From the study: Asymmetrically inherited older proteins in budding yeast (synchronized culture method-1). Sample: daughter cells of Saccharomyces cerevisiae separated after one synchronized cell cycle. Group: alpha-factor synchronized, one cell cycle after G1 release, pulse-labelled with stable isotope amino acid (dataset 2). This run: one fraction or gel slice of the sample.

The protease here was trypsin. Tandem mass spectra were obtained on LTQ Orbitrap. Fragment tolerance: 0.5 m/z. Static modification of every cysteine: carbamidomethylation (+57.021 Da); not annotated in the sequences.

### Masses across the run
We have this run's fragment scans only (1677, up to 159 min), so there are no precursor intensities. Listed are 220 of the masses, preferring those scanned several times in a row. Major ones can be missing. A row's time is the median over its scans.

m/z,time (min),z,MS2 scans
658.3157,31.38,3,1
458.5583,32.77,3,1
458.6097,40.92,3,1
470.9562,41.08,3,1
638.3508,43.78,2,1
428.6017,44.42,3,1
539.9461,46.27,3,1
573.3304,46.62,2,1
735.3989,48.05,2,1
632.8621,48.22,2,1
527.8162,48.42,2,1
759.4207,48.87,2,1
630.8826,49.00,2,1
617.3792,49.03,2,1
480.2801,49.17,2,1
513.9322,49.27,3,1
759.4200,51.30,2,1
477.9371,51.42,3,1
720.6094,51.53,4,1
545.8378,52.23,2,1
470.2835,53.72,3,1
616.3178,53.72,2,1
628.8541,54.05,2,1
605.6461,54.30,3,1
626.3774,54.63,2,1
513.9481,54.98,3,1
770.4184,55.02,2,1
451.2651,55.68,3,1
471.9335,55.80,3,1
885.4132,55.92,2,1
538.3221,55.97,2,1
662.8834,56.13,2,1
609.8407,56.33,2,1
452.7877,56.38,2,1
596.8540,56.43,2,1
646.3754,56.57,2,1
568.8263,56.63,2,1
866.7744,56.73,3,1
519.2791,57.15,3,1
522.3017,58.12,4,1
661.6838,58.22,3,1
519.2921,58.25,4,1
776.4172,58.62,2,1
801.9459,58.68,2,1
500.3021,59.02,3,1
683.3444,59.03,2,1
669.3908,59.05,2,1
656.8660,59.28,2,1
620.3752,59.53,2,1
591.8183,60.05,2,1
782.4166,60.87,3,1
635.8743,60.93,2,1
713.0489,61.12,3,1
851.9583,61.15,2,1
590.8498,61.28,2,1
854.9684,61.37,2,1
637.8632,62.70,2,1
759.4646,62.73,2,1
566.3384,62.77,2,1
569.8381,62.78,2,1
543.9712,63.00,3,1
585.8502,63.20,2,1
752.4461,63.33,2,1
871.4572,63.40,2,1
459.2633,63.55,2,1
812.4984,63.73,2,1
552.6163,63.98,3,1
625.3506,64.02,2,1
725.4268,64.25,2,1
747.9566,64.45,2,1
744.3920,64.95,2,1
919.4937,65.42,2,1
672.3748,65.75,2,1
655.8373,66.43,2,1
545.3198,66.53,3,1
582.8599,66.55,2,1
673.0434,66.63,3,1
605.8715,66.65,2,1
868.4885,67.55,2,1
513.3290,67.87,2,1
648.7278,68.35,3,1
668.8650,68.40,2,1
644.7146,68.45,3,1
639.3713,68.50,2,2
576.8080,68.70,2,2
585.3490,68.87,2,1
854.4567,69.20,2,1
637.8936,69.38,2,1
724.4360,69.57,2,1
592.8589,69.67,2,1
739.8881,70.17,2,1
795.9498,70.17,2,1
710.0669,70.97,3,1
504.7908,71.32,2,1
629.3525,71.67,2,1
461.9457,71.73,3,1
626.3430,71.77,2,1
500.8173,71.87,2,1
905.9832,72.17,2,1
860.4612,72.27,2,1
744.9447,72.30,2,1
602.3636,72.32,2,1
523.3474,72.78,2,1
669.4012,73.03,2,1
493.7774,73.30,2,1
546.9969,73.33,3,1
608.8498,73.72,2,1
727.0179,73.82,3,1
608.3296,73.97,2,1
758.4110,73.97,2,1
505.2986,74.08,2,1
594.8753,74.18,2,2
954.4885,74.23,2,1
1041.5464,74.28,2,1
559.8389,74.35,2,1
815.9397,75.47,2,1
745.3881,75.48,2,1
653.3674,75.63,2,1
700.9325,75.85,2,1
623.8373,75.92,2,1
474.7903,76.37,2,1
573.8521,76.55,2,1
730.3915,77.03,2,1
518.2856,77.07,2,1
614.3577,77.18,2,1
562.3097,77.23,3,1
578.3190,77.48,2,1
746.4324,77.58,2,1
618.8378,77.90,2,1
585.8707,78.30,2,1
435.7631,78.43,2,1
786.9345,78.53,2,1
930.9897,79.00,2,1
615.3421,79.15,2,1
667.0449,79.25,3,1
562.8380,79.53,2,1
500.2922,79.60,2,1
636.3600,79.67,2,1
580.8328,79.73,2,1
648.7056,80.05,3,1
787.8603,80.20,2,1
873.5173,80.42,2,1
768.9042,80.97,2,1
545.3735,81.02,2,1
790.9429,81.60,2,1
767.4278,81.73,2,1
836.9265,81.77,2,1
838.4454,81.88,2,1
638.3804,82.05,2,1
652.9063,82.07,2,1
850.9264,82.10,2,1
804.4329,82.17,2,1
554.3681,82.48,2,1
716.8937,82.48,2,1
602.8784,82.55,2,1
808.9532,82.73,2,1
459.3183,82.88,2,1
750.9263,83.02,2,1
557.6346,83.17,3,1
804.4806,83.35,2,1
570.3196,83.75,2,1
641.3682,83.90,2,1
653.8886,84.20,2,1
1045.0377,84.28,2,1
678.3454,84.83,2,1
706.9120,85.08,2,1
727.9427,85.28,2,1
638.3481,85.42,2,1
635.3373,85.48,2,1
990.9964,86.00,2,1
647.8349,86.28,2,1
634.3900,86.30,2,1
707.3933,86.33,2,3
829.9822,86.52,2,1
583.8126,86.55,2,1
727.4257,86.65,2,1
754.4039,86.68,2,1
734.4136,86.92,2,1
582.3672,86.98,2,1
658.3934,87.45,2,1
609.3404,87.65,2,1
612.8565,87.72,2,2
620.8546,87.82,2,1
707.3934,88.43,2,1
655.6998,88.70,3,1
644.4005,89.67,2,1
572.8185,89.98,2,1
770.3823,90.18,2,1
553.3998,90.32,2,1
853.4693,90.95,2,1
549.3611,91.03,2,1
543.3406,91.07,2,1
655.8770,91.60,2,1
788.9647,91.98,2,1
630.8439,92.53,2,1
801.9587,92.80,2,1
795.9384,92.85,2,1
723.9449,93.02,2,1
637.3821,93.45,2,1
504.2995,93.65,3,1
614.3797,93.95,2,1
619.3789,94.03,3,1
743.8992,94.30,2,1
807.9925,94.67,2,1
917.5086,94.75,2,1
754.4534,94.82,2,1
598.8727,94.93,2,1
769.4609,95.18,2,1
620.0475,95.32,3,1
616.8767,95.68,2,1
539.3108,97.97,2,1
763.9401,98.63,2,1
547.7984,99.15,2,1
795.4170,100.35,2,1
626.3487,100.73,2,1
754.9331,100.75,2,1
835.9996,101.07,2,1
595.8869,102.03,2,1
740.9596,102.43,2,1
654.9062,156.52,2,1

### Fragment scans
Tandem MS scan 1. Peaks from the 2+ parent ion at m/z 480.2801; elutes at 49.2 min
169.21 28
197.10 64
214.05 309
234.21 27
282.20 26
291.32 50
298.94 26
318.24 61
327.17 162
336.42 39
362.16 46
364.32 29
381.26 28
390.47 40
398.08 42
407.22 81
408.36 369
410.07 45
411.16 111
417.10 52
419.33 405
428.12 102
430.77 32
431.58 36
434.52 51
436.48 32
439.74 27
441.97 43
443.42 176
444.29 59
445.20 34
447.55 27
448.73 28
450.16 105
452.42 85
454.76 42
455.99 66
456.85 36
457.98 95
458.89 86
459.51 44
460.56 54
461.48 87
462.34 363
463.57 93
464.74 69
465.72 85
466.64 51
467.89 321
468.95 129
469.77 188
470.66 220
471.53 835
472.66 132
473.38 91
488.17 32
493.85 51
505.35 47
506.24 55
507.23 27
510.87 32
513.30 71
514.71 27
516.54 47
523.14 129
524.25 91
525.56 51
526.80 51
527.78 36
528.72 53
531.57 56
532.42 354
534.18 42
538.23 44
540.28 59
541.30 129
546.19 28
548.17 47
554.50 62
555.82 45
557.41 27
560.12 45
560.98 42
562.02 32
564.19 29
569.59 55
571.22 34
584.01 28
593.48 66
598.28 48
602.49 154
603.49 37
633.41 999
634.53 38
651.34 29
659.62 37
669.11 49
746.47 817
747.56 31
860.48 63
Annotation:
362.16 → y4
419.33 → y5 +G
532.42 → y6 +I
633.41 → y7 +T
746.47 → y8 +I
860.48 → y9 +N
214.05 → b2 +VN
327.17 → b3 +I
428.12 → b4 +T
541.30 → b5 +I
598.28 → b6 +G
197.10 → b2-NH3
411.16 → b4-NH3
651.34 → b7-H2O
471.53 → p-H2O++
634.53 → y7 13C
747.56 → y8 13C
Ranking:
#1 VNITIGASGK (confident)

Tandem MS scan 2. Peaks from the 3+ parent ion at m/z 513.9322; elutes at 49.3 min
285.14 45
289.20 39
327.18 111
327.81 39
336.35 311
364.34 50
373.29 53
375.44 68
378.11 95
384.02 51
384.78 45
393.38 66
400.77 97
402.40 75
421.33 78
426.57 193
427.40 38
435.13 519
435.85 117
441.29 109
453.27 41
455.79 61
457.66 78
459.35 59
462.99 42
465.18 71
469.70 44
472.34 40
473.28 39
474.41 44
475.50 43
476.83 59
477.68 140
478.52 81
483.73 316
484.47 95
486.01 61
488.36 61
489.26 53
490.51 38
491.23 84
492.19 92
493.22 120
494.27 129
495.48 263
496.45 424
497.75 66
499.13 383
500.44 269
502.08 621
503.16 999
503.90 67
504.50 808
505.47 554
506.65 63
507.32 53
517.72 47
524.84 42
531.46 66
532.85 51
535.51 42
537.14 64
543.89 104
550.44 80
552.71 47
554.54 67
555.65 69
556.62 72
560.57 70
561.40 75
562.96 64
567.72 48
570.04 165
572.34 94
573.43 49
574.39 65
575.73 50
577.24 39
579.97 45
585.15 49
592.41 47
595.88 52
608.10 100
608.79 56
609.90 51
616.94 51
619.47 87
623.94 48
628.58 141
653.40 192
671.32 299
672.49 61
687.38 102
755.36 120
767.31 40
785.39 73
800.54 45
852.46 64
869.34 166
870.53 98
Annotation:
289.20 → y2 +NR
503.16 → y4 +TI
671.32 → y6 +PA
336.35 → y6++
785.39 → y7 +N
628.58 → y11++
285.14 → b2 +FH
608.10 → b5 +SHV
755.36 → b6 +F
378.11 → b6++
869.34 → b7 +N
435.13 → b7++
483.73 → b8++ +P
570.04 → b10++ +AT
491.23 → b4-H2O
672.49 → y6 13C
870.53 → b7 13C
Ranking:
#1 FHSHVFNPATINR (confident)

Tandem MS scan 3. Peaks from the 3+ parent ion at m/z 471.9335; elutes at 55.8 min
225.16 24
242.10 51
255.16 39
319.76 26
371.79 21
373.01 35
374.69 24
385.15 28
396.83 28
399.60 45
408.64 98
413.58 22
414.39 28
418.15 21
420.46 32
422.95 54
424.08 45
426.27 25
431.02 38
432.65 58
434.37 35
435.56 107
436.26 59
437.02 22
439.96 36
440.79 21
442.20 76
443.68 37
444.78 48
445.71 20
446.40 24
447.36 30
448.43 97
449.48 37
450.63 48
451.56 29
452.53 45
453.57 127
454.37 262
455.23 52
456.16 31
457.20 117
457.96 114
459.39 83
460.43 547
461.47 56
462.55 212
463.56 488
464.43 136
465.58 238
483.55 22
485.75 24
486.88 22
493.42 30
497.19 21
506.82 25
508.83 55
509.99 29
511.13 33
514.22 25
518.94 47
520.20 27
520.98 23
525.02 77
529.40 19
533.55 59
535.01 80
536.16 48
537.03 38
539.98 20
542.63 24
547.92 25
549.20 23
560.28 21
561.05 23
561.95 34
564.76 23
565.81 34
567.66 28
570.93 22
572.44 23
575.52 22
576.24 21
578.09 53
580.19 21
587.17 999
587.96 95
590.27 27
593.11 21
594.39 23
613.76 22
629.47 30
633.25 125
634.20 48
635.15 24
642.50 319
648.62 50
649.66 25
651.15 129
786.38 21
Annotation:
587.17 → y11++
651.15 → y12++ +Q
242.10 → b2 +IQ
Ranking:
#1 IQTSHAQIAAFVK (confident)

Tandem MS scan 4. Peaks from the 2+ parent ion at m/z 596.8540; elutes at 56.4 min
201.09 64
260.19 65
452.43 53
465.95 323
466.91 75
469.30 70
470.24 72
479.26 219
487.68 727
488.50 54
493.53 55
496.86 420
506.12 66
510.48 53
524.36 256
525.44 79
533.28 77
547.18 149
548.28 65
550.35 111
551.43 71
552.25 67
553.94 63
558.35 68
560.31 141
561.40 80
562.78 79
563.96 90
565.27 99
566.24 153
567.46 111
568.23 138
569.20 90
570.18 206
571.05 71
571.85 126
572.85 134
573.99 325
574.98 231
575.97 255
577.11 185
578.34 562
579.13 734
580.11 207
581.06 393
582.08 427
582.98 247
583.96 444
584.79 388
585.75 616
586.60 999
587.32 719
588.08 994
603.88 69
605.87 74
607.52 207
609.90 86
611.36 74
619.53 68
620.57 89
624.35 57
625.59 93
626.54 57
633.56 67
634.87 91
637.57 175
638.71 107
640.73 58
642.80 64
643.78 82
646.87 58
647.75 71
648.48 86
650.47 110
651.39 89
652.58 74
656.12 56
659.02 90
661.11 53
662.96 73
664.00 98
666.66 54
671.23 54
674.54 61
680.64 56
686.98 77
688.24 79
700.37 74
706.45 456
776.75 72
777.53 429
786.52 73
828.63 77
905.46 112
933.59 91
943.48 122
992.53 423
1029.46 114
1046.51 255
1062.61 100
Annotation:
493.53 → y4
607.52 → y5 +N
706.45 → y6 +V
777.53 → y7 +A
905.46 → y8 +Q
992.53 → y9 +S
496.86 → y9++
201.09 → b2 +VT
586.60 → b6
700.37 → b7 +N
469.30 → b5-H2O
470.24 → b5-NH3
260.19 → a3
786.52 → a8
588.08 → p-H2O++
Ranking:
#1 VTSQAVNNLIK[+6.0201] (confident)

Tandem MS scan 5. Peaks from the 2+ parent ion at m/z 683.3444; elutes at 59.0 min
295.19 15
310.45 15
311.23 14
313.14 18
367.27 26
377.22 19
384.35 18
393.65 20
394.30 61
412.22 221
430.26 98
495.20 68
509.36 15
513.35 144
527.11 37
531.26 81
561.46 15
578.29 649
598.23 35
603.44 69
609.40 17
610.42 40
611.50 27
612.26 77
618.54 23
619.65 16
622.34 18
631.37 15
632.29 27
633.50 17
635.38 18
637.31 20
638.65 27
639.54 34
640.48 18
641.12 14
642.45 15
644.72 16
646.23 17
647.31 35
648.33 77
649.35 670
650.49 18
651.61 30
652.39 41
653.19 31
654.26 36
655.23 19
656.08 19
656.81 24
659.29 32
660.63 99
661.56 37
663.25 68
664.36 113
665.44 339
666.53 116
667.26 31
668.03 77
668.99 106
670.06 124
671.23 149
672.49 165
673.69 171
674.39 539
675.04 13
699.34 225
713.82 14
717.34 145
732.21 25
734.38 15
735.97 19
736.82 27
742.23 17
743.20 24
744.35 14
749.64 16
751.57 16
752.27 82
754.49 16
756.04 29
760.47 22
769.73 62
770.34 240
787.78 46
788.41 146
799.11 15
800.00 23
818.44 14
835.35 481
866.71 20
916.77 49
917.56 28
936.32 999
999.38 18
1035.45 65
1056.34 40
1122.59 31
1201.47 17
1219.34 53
Annotation:
367.27 → y3 +GYK
578.29 → y5 +PN
649.35 → y6 +A
835.35 → y7 +W
936.32 → y8 +T
1035.45 → y9 +V
1122.59 → y10 +S
612.26 → y11++ +T
430.26 → b5
531.26 → b6 +T
717.34 → b7 +W
788.41 → b8 +A
632.29 → y6-NH3
412.22 → b5-H2O
513.35 → b6-H2O
699.34 → b7-H2O
770.34 → b8-H2O
674.39 → p-H2O++
650.49 → y6 13C
Ranking:
#1 AATSVTWAPNGYK (confident)

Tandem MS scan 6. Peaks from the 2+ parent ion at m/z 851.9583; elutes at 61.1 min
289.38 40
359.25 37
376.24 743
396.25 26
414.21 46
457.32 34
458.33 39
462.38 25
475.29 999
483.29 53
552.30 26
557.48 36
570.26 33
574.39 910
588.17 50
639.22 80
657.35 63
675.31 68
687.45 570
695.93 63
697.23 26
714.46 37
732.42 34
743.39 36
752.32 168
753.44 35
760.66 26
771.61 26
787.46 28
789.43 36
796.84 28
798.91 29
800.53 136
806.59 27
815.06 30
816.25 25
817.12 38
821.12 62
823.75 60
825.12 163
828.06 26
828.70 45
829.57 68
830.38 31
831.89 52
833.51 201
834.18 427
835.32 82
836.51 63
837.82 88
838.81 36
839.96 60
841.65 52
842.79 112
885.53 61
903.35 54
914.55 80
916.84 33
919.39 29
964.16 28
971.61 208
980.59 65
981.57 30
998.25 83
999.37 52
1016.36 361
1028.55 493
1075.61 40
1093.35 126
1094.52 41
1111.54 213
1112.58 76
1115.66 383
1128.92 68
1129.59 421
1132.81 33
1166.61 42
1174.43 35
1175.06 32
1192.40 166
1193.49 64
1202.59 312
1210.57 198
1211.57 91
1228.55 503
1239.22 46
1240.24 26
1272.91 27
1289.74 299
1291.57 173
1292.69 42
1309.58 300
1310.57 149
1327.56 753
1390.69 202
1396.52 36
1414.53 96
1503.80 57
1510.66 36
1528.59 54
Annotation:
376.24 → y3 +SNR
475.29 → y4 +V
574.39 → y5 +V
687.45 → y6 +I
800.53 → y7 +I
914.55 → y8 +N
971.61 → y9 +G
1028.55 → y10 +G
1115.66 → y11 +S
1202.59 → y12 +S
1289.74 → y13 +S
1390.69 → y14 +T
695.93 → y14++
1503.80 → y15 +L
752.32 → y15++
414.21 → b4
675.31 → b7 +SSS
732.42 → b8 +G
789.43 → b9 +G
903.35 → b10 +N
1129.59 → b12 +II
1228.55 → b13 +V
359.25 → y3-NH3
457.32 → y4-H2O
396.25 → b4-H2O
483.29 → b5-H2O
570.26 → b6-H2O
657.35 → b7-H2O
714.46 → b8-H2O
885.53 → b10-H2O
1111.54 → b12-H2O
1210.57 → b13-H2O
842.79 → p-H2O++
1211.57 → b13-H2O 13C
Ranking:
#1 AQLTSSSGGNIIVVSNR (confident)

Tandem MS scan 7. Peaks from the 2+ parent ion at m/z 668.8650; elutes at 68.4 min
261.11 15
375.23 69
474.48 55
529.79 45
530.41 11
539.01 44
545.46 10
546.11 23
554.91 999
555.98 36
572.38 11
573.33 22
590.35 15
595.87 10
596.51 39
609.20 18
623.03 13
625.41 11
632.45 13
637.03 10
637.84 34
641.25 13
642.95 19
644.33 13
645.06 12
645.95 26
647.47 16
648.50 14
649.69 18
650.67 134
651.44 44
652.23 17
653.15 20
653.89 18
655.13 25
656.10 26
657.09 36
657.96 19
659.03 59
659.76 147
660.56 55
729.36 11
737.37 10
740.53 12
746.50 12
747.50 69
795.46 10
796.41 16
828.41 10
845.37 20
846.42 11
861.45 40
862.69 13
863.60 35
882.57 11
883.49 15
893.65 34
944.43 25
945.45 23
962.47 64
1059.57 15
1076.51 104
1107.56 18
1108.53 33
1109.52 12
Annotation:
474.48 → y4
861.45 → y8
1076.51 → y10 +NT
539.01 → y10++
863.60 → b8
845.37 → b8-H2O
659.76 → p-H2O++
Ranking:
#1 IFNTNSSVVSLR (confident)

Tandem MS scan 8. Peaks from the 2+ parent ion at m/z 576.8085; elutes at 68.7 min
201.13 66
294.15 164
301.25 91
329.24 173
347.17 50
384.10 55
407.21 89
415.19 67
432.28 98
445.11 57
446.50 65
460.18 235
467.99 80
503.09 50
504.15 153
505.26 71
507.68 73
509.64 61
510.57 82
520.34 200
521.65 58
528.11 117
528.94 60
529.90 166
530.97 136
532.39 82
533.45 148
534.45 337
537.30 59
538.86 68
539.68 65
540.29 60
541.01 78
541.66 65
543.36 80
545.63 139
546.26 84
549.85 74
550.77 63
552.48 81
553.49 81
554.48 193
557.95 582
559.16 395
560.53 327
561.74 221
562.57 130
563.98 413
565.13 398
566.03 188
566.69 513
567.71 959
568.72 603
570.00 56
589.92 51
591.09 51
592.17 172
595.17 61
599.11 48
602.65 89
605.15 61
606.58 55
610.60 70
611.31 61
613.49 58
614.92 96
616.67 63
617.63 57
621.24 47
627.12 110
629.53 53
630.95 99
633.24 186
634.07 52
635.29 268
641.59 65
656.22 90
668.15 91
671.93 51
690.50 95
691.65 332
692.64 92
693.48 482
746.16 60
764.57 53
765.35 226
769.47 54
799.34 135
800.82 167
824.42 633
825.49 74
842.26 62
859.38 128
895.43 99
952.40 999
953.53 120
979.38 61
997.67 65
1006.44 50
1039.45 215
Annotation:
294.15 → y2 +FK
407.21 → y3 +I
592.17 → y5 +NA
693.48 → y6 +T
824.42 → y7 +M
895.43 → y8 +A
952.40 → y9 +G
1039.45 → y10 +S
520.34 → y10++
201.13 → b2 +IS
329.24 → b4 +GA
460.18 → b5 +M
859.38 → b9
1006.44 → b10 +F
543.36 → b6-H2O
301.25 → a4
567.71 → p-H2O++
825.49 → y7 13C
953.53 → y9 13C
Ranking:
#1 ISGAMTNAIFK (confident)

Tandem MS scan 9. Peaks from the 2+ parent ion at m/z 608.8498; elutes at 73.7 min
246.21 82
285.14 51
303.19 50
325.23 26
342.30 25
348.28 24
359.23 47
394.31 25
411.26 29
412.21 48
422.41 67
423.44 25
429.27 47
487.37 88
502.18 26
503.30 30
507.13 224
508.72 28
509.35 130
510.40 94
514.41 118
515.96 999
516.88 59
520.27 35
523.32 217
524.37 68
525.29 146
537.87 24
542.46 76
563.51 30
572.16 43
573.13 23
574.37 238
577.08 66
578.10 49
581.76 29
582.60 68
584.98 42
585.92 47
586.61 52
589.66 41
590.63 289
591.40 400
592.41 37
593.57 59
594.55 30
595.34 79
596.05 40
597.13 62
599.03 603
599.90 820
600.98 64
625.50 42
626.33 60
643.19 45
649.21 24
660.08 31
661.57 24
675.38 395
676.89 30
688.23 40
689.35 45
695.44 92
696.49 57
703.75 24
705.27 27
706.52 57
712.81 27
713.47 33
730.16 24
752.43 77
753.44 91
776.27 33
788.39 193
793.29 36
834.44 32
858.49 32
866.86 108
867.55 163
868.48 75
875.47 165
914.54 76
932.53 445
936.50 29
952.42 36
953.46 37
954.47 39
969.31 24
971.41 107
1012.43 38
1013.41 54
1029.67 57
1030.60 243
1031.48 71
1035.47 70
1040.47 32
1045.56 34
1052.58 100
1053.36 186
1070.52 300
Annotation:
246.21 → y2 +VK
359.23 → y3 +L
487.37 → y4 +Q
574.37 → y5 +S
675.38 → y6 +T
788.39 → y7 +L
875.47 → y8 +S
932.53 → y9 +G
1045.56 → y10 +L
523.32 → y10++
285.14 → b3 +GNL
971.41 → b10
1070.52 → b11 +V
914.54 → y9-H2O
514.41 → y10-H2O++
412.21 → b5-NH3
525.29 → b6-NH3
626.33 → b7-NH3
953.46 → b10-H2O
954.47 → b10-NH3
1052.58 → b11-H2O
599.90 → p-H2O++
Ranking:
#1 GNLGSLTSQLVK (confident)

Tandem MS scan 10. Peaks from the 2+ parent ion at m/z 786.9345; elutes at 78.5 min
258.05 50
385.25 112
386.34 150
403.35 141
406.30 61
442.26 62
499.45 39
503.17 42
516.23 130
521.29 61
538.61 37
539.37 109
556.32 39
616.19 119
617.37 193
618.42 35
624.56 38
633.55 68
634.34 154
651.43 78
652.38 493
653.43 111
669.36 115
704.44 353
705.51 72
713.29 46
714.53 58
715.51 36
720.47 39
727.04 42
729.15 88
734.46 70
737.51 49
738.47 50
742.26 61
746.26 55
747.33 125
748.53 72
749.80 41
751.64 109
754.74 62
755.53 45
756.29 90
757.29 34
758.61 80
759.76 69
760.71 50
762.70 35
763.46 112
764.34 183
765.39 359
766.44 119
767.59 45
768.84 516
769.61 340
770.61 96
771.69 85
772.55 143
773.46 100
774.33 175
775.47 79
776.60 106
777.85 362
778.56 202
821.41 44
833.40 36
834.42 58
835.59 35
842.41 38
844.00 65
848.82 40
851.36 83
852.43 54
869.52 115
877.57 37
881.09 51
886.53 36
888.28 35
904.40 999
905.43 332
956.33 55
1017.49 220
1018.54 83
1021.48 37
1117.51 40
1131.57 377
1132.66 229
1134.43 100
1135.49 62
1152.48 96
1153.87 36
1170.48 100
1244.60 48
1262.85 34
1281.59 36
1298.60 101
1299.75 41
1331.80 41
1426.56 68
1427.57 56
Annotation:
403.35 → y3 +QQK
516.23 → y4 +I
617.37 → y5 +T
704.44 → y6 +S
904.40 → y8 +LS
1017.49 → y9 +I
1131.57 → y10 +N
1244.60 → y11 +L
1331.80 → y12 +S
442.26 → b5
556.32 → b6 +N
669.36 → b7 +I
869.52 → b9 +LS
1170.48 → b12 +STI
1298.60 → b13 +Q
258.05 → y2-NH3
385.25 → y3-H2O
386.34 → y3-NH3
774.33 → y7-NH3
886.53 → y8-H2O
539.37 → b6-NH3
651.43 → b7-H2O
652.38 → b7-NH3
764.34 → b8-H2O
765.39 → b8-NH3
851.36 → b9-H2O
1281.59 → b13-NH3
777.85 → p-H2O++
618.42 → y5 13C
653.43 → b7-NH3 13C
705.51 → y6 13C
766.44 → b8-NH3 13C
775.47 → y7-NH3 13C
905.43 → y8 13C
1018.54 → y9 13C
1132.66 → y10 13C
1299.75 → b13 13C
Ranking:
#1 GPSSLNILSSTIQQK (confident)

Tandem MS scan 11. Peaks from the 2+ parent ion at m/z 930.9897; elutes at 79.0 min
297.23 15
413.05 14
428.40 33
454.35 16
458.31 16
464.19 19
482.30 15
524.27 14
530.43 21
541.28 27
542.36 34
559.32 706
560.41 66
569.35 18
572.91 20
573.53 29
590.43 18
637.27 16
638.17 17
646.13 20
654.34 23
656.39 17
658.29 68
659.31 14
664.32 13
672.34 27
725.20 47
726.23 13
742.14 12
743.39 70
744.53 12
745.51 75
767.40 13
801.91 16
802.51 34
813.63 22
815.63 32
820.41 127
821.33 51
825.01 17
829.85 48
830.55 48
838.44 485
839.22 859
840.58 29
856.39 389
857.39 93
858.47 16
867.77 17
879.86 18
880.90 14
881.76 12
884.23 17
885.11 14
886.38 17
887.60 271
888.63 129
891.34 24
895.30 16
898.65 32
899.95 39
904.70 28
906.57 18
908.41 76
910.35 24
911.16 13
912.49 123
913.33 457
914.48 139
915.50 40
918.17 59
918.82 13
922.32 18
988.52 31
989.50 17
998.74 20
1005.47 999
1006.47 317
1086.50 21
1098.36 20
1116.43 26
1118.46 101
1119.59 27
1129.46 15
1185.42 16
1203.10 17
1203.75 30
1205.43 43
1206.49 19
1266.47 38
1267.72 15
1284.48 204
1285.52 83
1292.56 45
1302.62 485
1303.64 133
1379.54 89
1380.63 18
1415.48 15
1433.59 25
Annotation:
559.32 → y5
658.29 → y6 +V
908.41 → y8 +YS
1005.47 → y9 +P
1118.46 → y10 +I
1292.56 → y12 +SS
1379.54 → y13 +S
839.22 → y16++ +PSL
743.39 → b8
856.39 → b9 +I
1116.43 → b11 +PY
1302.62 → b13 +SV
891.34 → y8-NH3
988.52 → y9-NH3
838.44 → b9-H2O
560.41 → y5 13C
659.31 → y6 13C
744.53 → b8 13C
857.39 → b9 13C
989.50 → y9-NH3 13C
1006.47 → y9 13C
1119.59 → y10 13C
1303.64 → b13 13C
1380.63 → y13 13C
Ranking:
#1 AIPSLSSSIPYSVPNSNK (confident)

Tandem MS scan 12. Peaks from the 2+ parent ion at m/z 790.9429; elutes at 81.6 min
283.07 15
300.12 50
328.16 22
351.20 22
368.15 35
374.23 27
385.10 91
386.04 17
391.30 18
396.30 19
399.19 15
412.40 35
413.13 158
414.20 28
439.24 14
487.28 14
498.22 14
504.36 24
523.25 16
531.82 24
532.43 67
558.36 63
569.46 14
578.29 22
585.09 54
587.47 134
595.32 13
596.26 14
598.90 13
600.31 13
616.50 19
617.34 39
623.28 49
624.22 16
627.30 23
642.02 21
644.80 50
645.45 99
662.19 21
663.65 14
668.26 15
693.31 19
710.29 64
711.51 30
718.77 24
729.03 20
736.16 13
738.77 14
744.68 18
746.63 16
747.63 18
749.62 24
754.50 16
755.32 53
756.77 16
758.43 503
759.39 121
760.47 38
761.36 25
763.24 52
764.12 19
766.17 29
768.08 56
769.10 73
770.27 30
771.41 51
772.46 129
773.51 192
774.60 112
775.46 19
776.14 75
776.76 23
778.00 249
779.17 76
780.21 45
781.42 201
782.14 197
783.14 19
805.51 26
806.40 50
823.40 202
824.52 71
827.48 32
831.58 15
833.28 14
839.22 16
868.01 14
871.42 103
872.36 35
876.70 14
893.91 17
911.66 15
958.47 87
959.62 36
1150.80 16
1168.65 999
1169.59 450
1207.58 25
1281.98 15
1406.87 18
Annotation:
374.23 → y3 +AQR
758.43 → y7
871.42 → y8 +L
958.47 → y9 +S
1168.65 → y11 +PL
300.12 → b3 +GQN
413.13 → b4 +I
623.28 → b6 +PL
710.29 → b7 +S
823.40 → b8 +L
1207.58 → b12
805.51 → b8-H2O
806.40 → b8-NH3
385.10 → a4
782.14 → p-H2O++
414.20 → b4 13C
624.22 → b6 13C
759.39 → y7 13C
824.52 → b8 13C
872.36 → y8 13C
959.62 → y9 13C
1169.59 → y11 13C
Ranking:
#1 GQNIPLSLPSSLAQR (confident)

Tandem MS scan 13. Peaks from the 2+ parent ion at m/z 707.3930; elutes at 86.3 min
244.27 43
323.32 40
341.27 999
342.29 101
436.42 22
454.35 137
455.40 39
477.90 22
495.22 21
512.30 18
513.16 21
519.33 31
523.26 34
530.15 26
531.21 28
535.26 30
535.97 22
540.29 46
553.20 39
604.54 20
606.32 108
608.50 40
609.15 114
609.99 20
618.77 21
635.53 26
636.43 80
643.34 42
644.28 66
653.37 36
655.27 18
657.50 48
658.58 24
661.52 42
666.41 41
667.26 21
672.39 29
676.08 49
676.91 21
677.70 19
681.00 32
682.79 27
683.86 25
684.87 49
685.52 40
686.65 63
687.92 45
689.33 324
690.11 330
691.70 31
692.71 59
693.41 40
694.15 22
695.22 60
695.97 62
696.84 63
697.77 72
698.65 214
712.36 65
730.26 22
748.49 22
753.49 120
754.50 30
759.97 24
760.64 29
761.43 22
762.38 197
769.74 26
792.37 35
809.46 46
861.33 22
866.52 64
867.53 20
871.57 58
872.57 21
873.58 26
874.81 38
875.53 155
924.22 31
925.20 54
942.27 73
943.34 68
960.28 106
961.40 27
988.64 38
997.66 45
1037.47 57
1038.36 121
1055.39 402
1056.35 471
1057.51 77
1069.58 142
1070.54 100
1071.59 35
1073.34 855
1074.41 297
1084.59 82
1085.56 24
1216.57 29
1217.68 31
Annotation:
244.27 → y2 +PK
341.27 → y3 +P
454.35 → y4 +I
553.20 → y5 +V
666.41 → y6 +L
753.49 → y7 +S
866.52 → y8 +I
997.66 → y9 +M
1084.59 → y10 +S
861.33 → b9
960.28 → b10 +V
1073.34 → b11 +I
530.15 → b6-H2O
531.21 → b6-NH3
643.34 → b7-H2O
644.28 → b7-NH3
730.26 → b8-H2O
1055.39 → b11-H2O
698.65 → p-H2O++
455.40 → y4 13C
667.26 → y6 13C
754.50 → y7 13C
867.53 → y8 13C
961.40 → b10 13C
1074.41 → b11 13C
1085.56 → y10 13C
Ranking:
#1 GNGTSMISLVIPPK (confident)

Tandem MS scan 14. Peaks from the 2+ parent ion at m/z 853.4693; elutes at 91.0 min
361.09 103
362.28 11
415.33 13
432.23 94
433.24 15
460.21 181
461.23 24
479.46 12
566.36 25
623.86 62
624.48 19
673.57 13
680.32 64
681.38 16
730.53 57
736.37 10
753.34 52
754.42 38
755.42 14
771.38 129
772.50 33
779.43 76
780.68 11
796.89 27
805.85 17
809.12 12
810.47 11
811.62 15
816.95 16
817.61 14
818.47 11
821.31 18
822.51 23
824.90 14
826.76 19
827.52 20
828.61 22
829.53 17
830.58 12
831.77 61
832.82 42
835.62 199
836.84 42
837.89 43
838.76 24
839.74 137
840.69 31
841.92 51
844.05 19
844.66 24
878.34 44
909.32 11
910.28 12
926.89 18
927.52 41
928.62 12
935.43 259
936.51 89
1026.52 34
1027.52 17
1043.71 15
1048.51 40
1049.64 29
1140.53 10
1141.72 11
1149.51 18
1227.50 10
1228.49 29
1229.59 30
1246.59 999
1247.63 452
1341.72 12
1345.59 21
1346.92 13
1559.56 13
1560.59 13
Annotation:
680.32 → y6
779.43 → y7 +V
878.34 → y8 +V
935.43 → y9 +G
1048.51 → y10 +I
1246.59 → y12 +PT
623.86 → y12++
1345.59 → y13 +V
730.53 → y14++ +N
361.09 → b3 +VFN
460.21 → b4 +V
771.38 → b7 +PTI
927.52 → b9 +GV
1026.52 → b10 +V
1229.59 → y12-NH3
753.34 → b7-H2O
432.23 → a4
362.28 → b3 13C
681.38 → y6 13C
772.50 → b7 13C
928.62 → b9 13C
936.51 → y9 13C
1027.52 → b10 13C
1049.64 → y10 13C
1247.63 → y12 13C
Ranking:
#1 VFNVPTIGVVNSNFAK (confident)

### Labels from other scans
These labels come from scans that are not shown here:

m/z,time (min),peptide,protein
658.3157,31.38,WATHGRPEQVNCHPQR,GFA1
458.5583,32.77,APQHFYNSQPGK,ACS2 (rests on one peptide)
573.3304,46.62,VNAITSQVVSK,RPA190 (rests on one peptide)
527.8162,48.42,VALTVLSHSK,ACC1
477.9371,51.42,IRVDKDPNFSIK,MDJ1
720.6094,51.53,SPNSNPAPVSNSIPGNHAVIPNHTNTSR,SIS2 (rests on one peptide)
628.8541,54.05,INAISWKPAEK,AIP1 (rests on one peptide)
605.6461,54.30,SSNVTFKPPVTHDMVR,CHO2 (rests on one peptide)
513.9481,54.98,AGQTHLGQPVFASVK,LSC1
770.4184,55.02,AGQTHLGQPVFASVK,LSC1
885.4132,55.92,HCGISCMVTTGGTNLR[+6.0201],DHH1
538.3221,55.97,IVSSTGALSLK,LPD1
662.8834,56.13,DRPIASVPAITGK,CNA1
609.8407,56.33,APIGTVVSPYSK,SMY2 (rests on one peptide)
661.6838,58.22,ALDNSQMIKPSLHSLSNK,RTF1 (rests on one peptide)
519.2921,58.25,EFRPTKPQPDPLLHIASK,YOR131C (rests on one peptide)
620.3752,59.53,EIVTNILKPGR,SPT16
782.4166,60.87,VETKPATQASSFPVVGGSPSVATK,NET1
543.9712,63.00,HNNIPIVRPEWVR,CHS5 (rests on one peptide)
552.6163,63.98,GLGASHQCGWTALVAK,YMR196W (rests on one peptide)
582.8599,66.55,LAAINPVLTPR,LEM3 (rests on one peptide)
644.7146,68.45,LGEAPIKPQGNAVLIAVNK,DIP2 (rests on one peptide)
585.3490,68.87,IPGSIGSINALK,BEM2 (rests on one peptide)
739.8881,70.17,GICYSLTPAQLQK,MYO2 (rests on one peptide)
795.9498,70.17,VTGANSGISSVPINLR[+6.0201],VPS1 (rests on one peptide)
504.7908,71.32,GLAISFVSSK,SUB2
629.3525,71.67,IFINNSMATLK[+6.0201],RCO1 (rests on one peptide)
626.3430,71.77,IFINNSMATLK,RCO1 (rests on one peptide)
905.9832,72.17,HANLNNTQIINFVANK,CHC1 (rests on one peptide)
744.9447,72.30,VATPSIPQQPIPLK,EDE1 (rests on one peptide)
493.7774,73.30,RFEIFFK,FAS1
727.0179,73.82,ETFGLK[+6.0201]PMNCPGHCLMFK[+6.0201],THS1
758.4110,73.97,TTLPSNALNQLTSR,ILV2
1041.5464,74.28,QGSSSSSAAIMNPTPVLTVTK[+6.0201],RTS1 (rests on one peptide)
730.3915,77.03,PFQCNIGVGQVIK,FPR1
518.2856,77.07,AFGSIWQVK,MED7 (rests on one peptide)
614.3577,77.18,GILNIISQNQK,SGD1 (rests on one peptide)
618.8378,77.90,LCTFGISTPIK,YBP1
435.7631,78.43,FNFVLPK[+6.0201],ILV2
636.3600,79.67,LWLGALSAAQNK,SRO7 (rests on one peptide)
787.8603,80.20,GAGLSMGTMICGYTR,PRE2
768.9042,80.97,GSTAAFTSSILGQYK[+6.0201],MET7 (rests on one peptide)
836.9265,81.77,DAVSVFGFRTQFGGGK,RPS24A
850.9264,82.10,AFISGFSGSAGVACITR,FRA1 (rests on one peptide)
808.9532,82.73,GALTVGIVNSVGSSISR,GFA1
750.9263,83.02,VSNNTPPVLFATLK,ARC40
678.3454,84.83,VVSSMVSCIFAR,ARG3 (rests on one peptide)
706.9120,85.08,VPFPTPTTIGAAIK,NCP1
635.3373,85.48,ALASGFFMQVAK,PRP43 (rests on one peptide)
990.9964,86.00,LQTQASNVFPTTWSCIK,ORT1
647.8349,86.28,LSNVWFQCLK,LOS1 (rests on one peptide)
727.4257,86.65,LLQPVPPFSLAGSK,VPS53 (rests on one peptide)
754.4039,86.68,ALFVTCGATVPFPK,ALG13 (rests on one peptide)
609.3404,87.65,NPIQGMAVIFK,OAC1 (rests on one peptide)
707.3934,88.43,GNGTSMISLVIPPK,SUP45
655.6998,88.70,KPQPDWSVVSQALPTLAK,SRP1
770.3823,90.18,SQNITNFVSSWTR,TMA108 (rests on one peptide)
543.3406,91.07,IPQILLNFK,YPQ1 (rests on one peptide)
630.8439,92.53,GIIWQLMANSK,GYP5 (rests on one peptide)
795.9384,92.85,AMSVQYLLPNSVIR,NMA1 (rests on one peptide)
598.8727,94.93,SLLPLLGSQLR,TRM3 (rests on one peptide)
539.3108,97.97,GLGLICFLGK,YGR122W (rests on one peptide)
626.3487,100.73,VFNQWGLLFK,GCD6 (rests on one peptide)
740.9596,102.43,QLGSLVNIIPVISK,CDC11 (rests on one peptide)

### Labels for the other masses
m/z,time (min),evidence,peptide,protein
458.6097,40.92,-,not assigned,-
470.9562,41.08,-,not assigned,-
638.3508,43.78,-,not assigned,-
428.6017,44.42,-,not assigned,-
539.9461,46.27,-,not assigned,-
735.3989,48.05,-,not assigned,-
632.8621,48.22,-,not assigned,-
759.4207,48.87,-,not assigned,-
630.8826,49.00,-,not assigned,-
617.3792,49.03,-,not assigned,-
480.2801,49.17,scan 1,VNITIGASGK,HAS1
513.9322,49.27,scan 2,FHSHVFNPATINR,PHO91
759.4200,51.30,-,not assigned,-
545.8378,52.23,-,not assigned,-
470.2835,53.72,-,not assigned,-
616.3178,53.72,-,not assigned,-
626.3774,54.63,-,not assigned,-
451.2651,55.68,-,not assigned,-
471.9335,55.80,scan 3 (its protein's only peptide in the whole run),IQTSHAQIAAFVK,PEX11 (rests on one peptide)
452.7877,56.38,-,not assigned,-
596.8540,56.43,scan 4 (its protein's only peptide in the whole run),VTSQAVNNLIK[+6.0201],RPP1 (rests on one peptide)
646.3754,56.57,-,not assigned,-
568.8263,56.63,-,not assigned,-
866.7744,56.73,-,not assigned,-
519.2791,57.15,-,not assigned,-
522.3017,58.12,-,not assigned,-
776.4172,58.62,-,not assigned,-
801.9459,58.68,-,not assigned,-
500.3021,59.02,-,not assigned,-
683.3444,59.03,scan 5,AATSVTWAPNGYK,ARC40
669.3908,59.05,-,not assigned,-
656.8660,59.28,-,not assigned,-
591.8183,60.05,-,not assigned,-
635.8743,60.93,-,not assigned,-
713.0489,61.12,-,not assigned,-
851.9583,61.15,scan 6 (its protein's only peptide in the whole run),AQLTSSSGGNIIVVSNR,TPS1 (rests on one peptide)
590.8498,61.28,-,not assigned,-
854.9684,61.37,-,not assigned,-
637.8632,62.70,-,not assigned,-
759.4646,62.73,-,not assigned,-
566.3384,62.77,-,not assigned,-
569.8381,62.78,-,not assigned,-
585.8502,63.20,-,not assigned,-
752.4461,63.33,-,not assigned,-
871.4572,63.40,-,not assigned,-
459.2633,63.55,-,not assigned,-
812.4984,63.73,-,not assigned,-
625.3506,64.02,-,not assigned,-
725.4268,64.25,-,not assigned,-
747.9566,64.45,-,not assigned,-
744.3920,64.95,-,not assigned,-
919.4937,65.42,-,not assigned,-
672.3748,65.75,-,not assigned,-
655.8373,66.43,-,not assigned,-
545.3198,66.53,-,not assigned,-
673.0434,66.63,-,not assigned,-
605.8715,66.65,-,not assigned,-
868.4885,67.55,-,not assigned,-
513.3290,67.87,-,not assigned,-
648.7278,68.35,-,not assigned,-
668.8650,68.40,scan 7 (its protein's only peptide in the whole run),IFNTNSSVVSLR,NUP133 (rests on one peptide)
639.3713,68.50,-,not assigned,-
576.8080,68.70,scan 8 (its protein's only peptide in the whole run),ISGAMTNAIFK,CKI1 (rests on one peptide)
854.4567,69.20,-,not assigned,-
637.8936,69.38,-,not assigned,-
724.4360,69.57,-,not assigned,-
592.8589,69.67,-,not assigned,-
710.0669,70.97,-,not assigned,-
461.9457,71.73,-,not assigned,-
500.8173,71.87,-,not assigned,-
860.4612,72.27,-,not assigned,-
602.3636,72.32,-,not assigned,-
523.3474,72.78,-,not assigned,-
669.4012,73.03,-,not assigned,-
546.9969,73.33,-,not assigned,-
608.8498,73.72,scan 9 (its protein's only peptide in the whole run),GNLGSLTSQLVK,SEY1 (rests on one peptide)
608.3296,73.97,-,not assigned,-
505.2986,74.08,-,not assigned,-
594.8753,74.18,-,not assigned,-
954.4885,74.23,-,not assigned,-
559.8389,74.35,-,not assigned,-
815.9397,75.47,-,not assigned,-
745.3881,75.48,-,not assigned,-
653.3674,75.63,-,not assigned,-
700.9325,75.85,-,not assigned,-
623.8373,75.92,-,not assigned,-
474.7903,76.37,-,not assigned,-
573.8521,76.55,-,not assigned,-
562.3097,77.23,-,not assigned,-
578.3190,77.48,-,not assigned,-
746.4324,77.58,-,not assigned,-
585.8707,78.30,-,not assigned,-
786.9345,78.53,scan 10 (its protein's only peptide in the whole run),GPSSLNILSSTIQQK,TFC4 (rests on one peptide)
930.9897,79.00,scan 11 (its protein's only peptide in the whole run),AIPSLSSSIPYSVPNSNK,NPR1 (rests on one peptide)
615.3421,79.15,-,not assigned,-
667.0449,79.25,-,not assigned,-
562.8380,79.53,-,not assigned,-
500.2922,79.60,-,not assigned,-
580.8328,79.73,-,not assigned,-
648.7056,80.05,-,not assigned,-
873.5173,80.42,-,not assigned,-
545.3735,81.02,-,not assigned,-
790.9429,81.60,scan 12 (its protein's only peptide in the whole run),GQNIPLSLPSSLAQR,SLM2 (rests on one peptide)
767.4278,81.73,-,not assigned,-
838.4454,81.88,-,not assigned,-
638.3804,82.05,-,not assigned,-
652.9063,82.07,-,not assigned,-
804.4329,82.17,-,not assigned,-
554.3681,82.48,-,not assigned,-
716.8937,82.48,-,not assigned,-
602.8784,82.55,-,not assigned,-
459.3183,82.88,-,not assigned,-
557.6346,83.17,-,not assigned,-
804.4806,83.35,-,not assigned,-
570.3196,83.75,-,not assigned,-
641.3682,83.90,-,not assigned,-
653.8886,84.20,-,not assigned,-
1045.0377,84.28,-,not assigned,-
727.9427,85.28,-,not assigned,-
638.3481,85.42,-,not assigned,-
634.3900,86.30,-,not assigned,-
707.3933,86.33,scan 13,GNGTSMISLVIPPK,SUP45
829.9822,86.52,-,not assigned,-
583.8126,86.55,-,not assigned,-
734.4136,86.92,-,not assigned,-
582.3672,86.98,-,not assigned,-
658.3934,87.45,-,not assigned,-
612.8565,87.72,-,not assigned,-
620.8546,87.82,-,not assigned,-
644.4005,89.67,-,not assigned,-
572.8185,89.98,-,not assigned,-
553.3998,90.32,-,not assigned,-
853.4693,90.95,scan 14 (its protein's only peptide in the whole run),VFNVPTIGVVNSNFAK,NUP85 (rests on one peptide)
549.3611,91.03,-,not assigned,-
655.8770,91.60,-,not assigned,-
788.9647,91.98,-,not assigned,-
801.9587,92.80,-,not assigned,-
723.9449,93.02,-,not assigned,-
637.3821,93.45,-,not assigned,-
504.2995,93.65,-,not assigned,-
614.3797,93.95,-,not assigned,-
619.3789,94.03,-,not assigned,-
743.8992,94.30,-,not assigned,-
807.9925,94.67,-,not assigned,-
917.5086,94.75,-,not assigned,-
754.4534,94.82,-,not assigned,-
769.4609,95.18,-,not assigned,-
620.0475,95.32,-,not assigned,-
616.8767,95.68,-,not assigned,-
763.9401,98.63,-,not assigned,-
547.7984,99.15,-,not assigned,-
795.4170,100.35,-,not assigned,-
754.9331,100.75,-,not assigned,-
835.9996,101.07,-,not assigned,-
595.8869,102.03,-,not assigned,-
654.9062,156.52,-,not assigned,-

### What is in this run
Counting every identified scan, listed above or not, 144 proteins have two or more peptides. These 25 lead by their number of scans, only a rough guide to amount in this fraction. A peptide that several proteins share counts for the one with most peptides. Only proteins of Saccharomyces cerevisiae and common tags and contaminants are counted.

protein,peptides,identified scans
"Glyceraldehyde-3-phosphate dehydrogenase 2 (TDH2, P00358) (or a close relative)",2,53
"Large ribosomal subunit protein uL4A (RPL4A, P10664) (or a close relative)",2,11
"Acetyl-CoA carboxylase (ACC1, Q00955)",8,10
"Fatty acid synthase subunit beta (FAS1, P07149)",8,10
"Enolase 2 (ENO2, P00925)",2,10
"Fatty acid synthase subunit alpha (FAS2, P19097)",6,7
"FK506-binding protein 1 (FPR1, P20081)",2,7
"5-methyltetrahydropteroyltriglutamate--homocysteine methyltransferase (MET6, P05694)",5,6
"Large ribosomal subunit protein uL11A (RPL12A, P0CX53)",3,6
"Small ribosomal subunit protein eS17B (RPS17B, P14127) (or a close relative)",2,6
"Large ribosomal subunit protein eL19A (RPL19A, P0CX82)",2,6
"Magnesium-activated aldehyde dehydrogenase, cytosolic (ALD6, P54115)",2,6
"Cell division control protein 48 (CDC48, P25694)",5,5
"Keratin, type II cytoskeletal 1 (KRT1, P04264, Homo sapiens), a common contaminant",5,5
"Putative proline--tRNA ligase YHR020W (YHR020W, P38708)",4,5
"Small ribosomal subunit protein uS15 (RPS13, P05756)",3,5
"Glutamine--fructose-6-phosphate aminotransferase [isomerizing] (GFA1, P14742)",3,5
"Eukaryotic peptide chain release factor subunit 1 (SUP45, P12385)",2,5
"Large ribosomal subunit protein uL15 (RPL28, P02406)",2,5
"Large ribosomal subunit protein eL43A (RPL43A, P0CX25)",2,5
"Glycerol-3-phosphate dehydrogenase [NAD(+)] 1 (GPD1, Q00055)",2,5
"eIF-2-alpha kinase activator GCN1 (GCN1, P33892)",4,4
"ATP-dependent RNA helicase DED1 (DED1, P06634)",4,4
"Cystathionine beta-synthase (CYS4, P32582)",3,4
"ATP-dependent RNA helicase DHH1 (DHH1, P39517)",3,4